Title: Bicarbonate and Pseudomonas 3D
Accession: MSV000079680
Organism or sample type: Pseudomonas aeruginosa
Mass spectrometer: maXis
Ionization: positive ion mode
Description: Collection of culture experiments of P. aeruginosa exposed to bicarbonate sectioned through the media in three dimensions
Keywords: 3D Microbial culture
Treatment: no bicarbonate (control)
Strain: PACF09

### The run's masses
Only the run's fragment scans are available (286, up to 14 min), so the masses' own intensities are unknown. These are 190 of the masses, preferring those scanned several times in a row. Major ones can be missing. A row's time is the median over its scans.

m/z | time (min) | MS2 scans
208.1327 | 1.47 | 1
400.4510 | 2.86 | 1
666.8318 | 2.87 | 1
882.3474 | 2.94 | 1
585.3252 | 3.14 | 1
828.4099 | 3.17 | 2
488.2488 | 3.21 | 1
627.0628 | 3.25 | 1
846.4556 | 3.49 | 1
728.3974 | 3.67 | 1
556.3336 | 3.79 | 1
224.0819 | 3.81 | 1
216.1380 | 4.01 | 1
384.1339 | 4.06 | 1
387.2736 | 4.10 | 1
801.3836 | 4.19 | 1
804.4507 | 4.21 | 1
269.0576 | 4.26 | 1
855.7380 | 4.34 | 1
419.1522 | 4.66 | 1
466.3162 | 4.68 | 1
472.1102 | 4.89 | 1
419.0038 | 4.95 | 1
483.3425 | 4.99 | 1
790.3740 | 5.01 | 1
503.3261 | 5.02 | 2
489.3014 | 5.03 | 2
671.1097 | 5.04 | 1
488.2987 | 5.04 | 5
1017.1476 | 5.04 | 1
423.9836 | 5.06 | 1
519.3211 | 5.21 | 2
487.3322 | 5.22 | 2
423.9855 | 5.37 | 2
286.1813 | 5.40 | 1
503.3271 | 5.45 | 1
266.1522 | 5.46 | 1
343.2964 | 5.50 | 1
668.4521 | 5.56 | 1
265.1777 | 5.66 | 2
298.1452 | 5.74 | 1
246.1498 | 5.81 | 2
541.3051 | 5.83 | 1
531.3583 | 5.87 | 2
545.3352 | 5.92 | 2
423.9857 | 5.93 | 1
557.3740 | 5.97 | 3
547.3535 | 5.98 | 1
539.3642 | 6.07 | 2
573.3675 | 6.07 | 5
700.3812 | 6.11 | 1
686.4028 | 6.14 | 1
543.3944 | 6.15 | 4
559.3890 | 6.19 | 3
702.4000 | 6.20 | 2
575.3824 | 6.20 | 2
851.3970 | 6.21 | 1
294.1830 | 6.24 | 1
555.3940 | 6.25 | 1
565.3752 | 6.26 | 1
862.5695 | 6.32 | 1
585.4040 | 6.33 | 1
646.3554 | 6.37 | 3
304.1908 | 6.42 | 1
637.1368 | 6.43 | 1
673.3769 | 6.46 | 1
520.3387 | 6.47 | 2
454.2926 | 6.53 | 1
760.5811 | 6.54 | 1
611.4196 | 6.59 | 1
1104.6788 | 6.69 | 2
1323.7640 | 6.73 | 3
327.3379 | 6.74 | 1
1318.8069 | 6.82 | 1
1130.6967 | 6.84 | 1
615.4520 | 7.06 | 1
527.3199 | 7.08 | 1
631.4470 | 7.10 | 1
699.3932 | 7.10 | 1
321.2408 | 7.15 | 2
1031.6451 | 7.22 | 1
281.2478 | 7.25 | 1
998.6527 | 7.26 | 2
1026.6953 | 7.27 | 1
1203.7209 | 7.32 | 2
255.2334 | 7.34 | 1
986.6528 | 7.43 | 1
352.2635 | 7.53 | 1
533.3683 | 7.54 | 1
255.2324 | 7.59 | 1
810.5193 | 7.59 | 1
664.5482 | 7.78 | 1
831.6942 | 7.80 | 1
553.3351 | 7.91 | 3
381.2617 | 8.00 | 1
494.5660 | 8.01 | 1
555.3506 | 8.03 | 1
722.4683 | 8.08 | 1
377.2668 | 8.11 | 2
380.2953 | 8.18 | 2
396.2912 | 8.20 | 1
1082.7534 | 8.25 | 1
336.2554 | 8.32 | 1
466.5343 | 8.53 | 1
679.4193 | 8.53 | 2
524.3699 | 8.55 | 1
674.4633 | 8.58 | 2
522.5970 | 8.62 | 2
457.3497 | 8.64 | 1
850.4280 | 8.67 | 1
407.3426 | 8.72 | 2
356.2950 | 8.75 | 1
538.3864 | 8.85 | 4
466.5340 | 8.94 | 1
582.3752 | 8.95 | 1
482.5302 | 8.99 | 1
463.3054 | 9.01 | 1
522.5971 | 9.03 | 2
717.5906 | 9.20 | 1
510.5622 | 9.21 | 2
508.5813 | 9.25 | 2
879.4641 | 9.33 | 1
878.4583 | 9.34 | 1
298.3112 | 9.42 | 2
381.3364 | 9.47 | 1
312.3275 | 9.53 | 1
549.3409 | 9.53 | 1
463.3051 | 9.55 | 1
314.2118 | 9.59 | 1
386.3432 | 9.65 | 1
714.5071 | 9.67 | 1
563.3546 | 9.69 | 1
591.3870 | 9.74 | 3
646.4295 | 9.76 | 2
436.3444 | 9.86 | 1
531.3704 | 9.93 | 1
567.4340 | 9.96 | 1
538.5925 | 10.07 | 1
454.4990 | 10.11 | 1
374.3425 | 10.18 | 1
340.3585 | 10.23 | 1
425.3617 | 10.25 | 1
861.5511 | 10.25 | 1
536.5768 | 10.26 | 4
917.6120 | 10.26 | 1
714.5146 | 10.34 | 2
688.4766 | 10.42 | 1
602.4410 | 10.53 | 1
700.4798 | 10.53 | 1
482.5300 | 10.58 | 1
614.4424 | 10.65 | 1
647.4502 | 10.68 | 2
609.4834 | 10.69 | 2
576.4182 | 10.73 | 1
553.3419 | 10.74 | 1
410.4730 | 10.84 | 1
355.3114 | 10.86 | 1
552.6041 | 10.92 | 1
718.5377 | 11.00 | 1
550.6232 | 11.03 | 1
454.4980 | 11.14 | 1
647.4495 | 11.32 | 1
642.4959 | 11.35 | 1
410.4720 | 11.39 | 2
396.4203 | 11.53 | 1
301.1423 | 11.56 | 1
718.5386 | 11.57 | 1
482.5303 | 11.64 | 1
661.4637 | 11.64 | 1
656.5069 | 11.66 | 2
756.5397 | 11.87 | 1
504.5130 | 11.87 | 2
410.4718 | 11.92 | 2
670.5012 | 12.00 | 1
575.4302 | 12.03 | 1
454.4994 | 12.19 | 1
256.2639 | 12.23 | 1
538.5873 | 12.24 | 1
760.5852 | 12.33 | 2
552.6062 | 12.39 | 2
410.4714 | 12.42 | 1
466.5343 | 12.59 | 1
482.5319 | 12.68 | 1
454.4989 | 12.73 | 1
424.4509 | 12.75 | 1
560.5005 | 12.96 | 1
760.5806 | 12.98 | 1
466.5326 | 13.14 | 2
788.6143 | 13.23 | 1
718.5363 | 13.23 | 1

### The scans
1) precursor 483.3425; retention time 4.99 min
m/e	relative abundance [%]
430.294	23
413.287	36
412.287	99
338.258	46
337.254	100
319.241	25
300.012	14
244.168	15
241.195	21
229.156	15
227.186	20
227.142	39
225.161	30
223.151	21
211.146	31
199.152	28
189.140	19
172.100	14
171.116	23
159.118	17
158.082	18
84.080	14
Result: [M+NH4]+ of C26H43NO6; best candidate, uncertain: glycocholic acid, CC(CCC(=O)NCC(=O)O)C1CCC2C3C(O)CC4CC(O)CCC4(C)C3CC(O)C12C. Likely class: Steroids and steroid derivatives.
Candidates for C26H43NO6 [M+NH4]+, with the chance of each: 0.61 glycocholic acid, CC(CCC(=O)NCC(=O)O)C1CCC2C3C(O)CC4CC(O)CCC4(C)C3CC(O)C12C; 0.04 CC(CCC(=O)NCC(=O)O)C1CCC2C3CC(O)C4CC(O)CCC4(C)C3CC(O)C12C; 0.35 something else

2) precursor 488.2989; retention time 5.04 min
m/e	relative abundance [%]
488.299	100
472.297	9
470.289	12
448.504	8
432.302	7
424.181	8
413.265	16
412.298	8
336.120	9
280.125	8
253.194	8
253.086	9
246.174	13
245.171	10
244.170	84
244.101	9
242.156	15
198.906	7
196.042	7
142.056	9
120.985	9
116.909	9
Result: Comes out with scan 1, and together they fit one molecule, C26H43NO6, as [M+NH4]+ there and [M+Na]+ here. Losses from the precursor: H2O to 470.289, C2H5NO2 to 413.265. [M+Na]+ of C26H43NO6; probably glycocholic acid, CC(CCC(=O)NCC(=O)O)C1CCC2C3C(O)CC4CC(O)CCC4(C)C3CC(O)C12C or a near isomer. Likely class: Steroids and steroid derivatives. This scan alone may not settle the call.
Candidates for C26H43NO6 [M+Na]+, with the chance of each: 0.40 glycocholic acid, CC(CCC(=O)NCC(=O)O)C1CCC2C3C(O)CC4CC(O)CCC4(C)C3CC(O)C12C; 0.09 CC(CCC(=O)NCC(=O)O)C1CCC2C3(O)CCC4CC(O)CCC4(C)C3CC(O)C12C; 0.03 CC(CCC(=O)NCC(=O)O)C1CCC2C3CC(O)C4CC(O)CCC4(C)C3CC(O)C12C; 0.48 something else

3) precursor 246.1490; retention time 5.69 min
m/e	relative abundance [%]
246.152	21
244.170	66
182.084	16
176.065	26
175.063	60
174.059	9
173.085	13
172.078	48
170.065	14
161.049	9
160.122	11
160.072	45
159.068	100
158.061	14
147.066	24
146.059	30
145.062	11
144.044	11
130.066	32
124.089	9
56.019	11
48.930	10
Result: Assigned product ions: 158.061 C10H8NO+, 146.059 C9H8NO+, 144.044 C9H6NO+, 130.066 C9H8N+. Likely formula C15H19NO2 ([M+H]+, ion C15H20NO2+).

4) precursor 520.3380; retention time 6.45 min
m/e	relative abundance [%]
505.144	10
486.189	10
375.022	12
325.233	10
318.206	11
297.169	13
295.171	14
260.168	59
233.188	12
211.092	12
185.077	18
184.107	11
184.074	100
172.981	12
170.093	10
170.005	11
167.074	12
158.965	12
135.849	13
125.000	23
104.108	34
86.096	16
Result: Lipid: LPC 18:2 (C26H50NO7P, [M+H]+).

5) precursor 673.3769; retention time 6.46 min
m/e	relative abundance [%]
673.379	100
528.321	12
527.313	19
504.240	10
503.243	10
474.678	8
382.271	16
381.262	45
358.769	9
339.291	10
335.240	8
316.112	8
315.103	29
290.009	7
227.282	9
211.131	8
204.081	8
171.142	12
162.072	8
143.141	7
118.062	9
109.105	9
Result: Likely formula C32H58O13 ([M+Na]+, ion C32H58NaO13+).

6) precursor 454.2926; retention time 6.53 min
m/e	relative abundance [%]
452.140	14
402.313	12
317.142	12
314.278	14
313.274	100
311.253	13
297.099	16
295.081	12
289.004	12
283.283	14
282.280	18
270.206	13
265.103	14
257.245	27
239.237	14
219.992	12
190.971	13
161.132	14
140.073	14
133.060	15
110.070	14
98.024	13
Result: Level 3: LPE 16:0 | C21H44NO7P | [M+H]+.

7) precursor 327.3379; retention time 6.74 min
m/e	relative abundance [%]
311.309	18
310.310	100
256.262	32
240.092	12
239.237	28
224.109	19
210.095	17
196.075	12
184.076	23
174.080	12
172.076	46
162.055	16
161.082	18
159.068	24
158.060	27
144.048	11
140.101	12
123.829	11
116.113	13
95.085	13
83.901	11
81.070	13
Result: Losses from the precursor: NH3 to 310.310. Assigned product ions: 310.310 C20H40NO+, 256.262 C16H34NO+, 239.237 C16H31O+. Likely formula C20H42N2O ([M+H]+, ion C20H43N2O+).

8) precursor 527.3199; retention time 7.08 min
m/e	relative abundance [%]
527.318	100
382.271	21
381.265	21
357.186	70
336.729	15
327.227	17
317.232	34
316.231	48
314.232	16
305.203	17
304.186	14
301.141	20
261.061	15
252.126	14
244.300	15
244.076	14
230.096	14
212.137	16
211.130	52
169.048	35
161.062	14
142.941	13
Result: Fragment formulas: 357.186 C16H30NaO7+, 211.130 C10H20NaO3+, 169.048 C6H10NaO4+. Tentatively Rha-C10-C10, CCCCCCCC(CC(=O)O)OC(=O)CC(CCCCCCC)OC1OC(C)C(O)C(O)C1O or a related isomer (C26H48O9, [M+Na]+).

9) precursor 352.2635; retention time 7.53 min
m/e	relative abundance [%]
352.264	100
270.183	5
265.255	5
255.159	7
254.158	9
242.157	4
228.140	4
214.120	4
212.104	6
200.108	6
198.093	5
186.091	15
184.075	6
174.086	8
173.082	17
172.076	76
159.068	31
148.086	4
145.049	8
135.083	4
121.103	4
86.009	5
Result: Tentatively 2-pentadeca-6,9-dienyl-1H-quinolin-4-one, CCCCCC=CCC=CCCCCCc1cc(=O)c2ccccc2[nH]1 or a related isomer (C24H33NO, [M+H]+).

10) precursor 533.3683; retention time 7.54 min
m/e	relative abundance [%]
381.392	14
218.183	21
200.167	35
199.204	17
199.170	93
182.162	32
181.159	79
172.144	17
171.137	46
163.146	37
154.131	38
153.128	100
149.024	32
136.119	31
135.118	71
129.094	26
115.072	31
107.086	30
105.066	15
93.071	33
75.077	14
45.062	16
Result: Fragment formulas: 199.170 C12H23O2+, 181.159 C12H21O+, 171.137 C10H19O2+, 153.128 C10H17O+, 149.024 C8H5O3+, 135.118 C10H15+. Likely formula C28H52O9 ([M+H]+, ion C28H53O9+).

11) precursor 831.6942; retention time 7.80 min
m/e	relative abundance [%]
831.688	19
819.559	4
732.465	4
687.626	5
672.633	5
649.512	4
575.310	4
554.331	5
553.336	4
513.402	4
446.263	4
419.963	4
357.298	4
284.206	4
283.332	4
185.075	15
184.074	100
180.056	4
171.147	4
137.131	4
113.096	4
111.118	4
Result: Likely formula C47H95N2O7P ([M+H]+, ion C47H96N2O7P+).

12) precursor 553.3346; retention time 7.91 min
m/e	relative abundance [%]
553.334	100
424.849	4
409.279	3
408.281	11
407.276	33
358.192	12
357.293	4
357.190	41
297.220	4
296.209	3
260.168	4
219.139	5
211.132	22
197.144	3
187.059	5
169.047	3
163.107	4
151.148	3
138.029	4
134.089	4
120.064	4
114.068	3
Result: Fragment formulas: 219.139 C14H19O2+, 169.047 C6H10NaO4+, 151.148 C11H19+. Likely formula C28H50O9 ([M+Na]+, ion C28H50NaO9+).
Candidates for C28H50O9 [M+Na]+, with the chance of each: 0.12 CCCCCCC=CCC(CC(=O)OC(CCCCCCC)CC(=O)O)OC1OC(C)C(O)C(O)C1O; 0.11 CCCCCCCC=CC(CC(=O)O)OC(=O)CC(CCCCCCC)OC1OC(C)C(O)C(O)C1O (in silico); 0.77 something else

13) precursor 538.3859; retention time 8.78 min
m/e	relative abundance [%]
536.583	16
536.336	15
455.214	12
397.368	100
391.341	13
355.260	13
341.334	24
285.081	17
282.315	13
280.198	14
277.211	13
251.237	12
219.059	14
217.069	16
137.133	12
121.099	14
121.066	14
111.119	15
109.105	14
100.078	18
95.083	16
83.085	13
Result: Peaks explained: 397.368 C25H49O3+, 83.085 C6H11+. lysophosphatidylethanolamine; LPE 22:0; C27H56NO7P; [M+H]+. Branching and the place of the chain on the backbone are not determined.

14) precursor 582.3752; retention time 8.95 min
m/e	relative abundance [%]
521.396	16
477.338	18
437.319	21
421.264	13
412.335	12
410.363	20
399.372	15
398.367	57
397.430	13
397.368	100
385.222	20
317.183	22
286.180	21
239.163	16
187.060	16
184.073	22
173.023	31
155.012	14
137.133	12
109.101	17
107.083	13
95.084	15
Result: A weak lead: PS O-22:0, C28H56NO9P, [M+H]+.

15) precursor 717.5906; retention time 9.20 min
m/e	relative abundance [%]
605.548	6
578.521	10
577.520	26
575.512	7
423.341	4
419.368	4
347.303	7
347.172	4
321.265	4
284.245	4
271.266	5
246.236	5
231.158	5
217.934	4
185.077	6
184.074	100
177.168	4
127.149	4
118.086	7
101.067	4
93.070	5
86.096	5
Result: Fragments are those of a sphingomyelin. Mass fits SM 35:1;O2, C40H81N2O6P, as [M+H]+. Only the total of carbons and double bonds is known.

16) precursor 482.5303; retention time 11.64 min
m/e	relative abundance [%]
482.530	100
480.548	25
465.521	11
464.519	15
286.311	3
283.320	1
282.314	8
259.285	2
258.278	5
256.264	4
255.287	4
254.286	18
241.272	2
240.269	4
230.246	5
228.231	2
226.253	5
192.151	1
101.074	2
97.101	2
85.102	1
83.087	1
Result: Losses from the precursor: H2O to 464.519. Likely formula C32H67NO ([M+H]+, ion C32H68NO+).

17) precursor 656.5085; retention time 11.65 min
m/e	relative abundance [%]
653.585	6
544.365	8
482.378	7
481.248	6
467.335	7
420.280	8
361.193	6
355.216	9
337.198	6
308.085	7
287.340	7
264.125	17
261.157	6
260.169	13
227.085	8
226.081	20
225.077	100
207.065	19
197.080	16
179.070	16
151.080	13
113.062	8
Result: Likely formula C37H66O8 ([M+NH4]+, ion C37H70NO8+). This scan alone may not settle the call.

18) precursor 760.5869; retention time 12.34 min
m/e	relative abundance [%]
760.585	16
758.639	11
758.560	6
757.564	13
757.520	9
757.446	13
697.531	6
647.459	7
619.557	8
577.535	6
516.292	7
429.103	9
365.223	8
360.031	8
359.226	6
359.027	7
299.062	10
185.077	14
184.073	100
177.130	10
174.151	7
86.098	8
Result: Fragment formulas: 647.459 C35H68O8P+, 184.073 C5H15NO4P+. [M+H]+ of PC 34:1, C42H82NO8P (rule-based lipid annotation).

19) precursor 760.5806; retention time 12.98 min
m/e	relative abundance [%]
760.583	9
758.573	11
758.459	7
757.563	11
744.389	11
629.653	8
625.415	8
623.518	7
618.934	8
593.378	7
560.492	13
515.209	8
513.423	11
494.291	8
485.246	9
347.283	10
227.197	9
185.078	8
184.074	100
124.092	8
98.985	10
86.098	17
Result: Fragments are those of a phosphatidylcholine. Mass fits PC 34:1, C42H82NO8P, as [M+H]+.

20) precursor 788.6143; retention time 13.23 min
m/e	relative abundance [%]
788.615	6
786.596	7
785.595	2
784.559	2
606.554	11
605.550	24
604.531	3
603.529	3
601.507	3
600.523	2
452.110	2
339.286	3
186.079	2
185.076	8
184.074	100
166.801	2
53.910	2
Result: Fragments are those of a phosphatidylcholine. Mass fits PC 36:1, C44H86NO8P, as [M+H]+. Only the total of carbons and double bonds is known.

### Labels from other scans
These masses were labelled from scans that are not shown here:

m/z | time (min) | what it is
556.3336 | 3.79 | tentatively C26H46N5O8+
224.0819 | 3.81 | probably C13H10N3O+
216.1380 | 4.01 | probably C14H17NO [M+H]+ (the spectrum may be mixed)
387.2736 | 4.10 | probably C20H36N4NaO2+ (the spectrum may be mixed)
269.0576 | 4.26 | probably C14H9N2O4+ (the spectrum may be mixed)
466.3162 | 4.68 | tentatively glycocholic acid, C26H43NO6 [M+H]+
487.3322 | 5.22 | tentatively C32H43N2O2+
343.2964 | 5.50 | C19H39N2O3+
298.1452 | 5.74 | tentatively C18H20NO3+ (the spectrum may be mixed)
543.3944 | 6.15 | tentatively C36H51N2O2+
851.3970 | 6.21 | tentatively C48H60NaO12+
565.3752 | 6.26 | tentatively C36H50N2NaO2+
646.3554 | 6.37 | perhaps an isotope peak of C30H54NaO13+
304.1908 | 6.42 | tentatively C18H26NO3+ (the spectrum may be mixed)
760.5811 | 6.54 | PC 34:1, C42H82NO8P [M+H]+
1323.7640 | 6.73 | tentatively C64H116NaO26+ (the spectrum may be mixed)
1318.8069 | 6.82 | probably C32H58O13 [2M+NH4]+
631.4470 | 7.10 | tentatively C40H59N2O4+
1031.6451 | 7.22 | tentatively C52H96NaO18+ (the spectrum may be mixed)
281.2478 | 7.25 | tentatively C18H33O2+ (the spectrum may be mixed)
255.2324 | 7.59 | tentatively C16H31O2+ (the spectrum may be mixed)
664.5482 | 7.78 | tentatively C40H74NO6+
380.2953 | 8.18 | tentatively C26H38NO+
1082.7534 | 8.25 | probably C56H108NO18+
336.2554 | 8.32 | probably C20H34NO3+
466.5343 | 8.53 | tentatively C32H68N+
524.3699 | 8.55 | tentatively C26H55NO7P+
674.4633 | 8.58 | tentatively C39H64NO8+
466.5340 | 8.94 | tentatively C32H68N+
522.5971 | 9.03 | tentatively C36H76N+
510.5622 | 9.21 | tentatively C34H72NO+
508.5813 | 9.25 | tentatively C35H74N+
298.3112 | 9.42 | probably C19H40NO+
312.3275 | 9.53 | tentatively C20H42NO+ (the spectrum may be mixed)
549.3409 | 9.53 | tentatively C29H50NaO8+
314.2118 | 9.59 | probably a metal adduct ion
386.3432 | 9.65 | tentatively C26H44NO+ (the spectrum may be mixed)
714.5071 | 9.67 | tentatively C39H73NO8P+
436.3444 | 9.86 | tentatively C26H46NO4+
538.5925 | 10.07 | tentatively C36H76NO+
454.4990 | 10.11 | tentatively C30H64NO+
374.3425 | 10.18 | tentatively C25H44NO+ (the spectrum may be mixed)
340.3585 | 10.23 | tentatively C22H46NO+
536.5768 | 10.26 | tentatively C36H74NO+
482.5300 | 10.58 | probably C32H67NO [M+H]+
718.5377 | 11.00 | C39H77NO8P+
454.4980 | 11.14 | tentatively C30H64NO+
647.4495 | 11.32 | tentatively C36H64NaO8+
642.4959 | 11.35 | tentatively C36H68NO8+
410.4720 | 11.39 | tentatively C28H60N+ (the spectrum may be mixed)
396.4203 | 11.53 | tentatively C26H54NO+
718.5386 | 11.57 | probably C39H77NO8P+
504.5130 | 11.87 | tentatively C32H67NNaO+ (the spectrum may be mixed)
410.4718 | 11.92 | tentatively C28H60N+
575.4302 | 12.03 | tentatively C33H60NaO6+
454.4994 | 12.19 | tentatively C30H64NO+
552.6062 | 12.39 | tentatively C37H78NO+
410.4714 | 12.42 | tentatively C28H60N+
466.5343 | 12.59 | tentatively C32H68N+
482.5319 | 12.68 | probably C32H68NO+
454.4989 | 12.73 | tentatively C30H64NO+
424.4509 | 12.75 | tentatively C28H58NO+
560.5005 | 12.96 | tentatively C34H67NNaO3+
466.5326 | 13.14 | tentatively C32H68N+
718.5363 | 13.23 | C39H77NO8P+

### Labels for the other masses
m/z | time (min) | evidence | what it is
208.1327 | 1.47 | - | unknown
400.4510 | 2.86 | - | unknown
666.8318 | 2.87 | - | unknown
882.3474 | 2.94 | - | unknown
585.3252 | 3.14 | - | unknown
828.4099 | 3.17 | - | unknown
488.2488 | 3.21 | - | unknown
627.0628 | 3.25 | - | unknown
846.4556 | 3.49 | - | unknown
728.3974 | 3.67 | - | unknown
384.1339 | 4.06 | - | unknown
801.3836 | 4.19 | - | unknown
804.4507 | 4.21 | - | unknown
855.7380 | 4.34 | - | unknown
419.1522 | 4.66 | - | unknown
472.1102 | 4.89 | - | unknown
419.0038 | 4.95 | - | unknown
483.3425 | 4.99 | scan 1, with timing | probably [M+NH4]+ of the molecule that gives 488.2987 (likely glycocholic acid or an isomer)
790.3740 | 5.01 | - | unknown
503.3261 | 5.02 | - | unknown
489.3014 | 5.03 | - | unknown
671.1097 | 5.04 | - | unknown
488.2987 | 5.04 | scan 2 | likely glycocholic acid or an isomer, C26H43NO6 [M+Na]+
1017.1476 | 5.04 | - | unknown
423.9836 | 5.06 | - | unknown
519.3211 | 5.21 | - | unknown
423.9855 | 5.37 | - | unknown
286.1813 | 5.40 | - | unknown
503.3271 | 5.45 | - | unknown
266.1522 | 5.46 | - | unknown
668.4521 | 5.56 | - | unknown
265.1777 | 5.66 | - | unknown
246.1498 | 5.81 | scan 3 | probably C15H19NO2 [M+H]+
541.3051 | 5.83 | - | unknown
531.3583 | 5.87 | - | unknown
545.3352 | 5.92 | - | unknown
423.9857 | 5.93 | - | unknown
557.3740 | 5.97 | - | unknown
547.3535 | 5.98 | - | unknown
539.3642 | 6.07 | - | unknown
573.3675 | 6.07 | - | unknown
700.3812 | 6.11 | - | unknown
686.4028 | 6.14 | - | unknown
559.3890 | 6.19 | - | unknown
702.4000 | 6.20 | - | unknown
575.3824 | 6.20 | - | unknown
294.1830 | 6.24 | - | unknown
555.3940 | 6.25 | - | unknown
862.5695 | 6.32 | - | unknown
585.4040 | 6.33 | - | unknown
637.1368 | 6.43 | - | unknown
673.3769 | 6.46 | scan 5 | probably C32H58O13 [M+Na]+
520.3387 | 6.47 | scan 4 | LPC 18:2, C26H50NO7P [M+H]+
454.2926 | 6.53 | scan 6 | LPE 16:0, C21H44NO7P [M+H]+
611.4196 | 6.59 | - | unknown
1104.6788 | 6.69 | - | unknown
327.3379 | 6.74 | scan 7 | probably C20H42N2O [M+H]+
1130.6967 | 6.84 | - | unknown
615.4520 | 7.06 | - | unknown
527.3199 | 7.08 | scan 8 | tentatively Rha-C10-C10 or an isomer, C26H48O9 [M+Na]+
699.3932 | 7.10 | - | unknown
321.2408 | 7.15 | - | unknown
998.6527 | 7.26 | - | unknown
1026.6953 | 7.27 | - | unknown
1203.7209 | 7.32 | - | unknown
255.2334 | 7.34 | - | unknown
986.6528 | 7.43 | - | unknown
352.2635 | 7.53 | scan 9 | tentatively 2-pentadeca-6,9-dienyl-1H-quinolin-4-one or an isomer, C24H33NO [M+H]+
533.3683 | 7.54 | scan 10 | probably C28H52O9 [M+H]+
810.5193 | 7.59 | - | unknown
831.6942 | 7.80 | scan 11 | probably C47H95N2O7P [M+H]+
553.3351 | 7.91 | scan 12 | probably C28H50O9 [M+Na]+
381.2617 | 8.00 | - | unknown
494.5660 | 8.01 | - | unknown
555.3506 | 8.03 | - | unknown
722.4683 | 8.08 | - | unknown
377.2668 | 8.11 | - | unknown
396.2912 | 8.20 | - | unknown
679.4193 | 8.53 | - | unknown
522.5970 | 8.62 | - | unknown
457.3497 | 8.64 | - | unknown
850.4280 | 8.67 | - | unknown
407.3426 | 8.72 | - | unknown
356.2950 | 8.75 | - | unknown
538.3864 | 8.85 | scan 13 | LPE 22:0, C27H56NO7P [M+H]+
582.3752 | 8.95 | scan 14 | tentatively PS O-22:0, C28H56NO9P [M+H]+
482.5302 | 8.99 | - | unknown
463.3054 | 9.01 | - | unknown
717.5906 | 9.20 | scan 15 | SM 35:1;O2, C40H81N2O6P [M+H]+
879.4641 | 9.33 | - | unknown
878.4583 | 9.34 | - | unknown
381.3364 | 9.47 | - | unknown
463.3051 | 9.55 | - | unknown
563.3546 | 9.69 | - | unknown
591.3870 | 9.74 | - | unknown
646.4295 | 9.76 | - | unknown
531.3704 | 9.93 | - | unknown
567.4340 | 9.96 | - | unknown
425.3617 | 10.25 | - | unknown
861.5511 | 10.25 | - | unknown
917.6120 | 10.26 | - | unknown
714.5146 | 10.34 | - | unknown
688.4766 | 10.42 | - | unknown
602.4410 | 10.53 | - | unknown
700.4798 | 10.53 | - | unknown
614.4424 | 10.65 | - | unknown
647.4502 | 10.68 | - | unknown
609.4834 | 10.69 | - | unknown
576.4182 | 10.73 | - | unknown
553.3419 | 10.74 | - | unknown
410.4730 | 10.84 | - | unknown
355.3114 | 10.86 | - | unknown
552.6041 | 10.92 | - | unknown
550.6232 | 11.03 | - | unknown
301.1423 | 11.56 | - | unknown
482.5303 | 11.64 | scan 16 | probably C32H67NO [M+H]+
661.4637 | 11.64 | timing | probably [M+Na]+ of the molecule that gives 656.5069 (C37H66O8)
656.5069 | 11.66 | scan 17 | probably C37H66O8 [M+NH4]+
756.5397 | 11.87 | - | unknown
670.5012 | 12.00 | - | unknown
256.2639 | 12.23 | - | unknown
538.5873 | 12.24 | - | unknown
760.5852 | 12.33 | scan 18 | PC 34:1, C42H82NO8P [M+H]+
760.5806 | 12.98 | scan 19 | PC 34:1, C42H82NO8P [M+H]+
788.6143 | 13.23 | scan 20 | PC 36:1, C44H86NO8P [M+H]+

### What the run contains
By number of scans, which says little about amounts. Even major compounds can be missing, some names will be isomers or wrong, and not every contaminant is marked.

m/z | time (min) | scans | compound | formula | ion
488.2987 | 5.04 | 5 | likely glycocholic acid or an isomer | C26H43NO6 | [M+Na]+
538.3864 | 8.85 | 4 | LPE 22:0 | C27H56NO7P | [M+H]+
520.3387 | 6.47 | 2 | LPC 18:2 | C26H50NO7P | [M+H]+
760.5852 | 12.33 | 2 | PC 34:1 | C42H82NO8P | [M+H]+
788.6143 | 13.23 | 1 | PC 36:1 | C44H86NO8P | [M+H]+
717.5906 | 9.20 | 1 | SM 35:1;O2 | C40H81N2O6P | [M+H]+
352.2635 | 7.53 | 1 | tentatively 2-pentadeca-6,9-dienyl-1H-quinolin-4-one or an isomer | C24H33NO | [M+H]+
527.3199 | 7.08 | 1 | tentatively Rha-C10-C10 or an isomer | C26H48O9 | [M+Na]+
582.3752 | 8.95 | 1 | tentatively PS O-22:0 | C28H56NO9P | [M+H]+
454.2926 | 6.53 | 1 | LPE 16:0 | C21H44NO7P | [M+H]+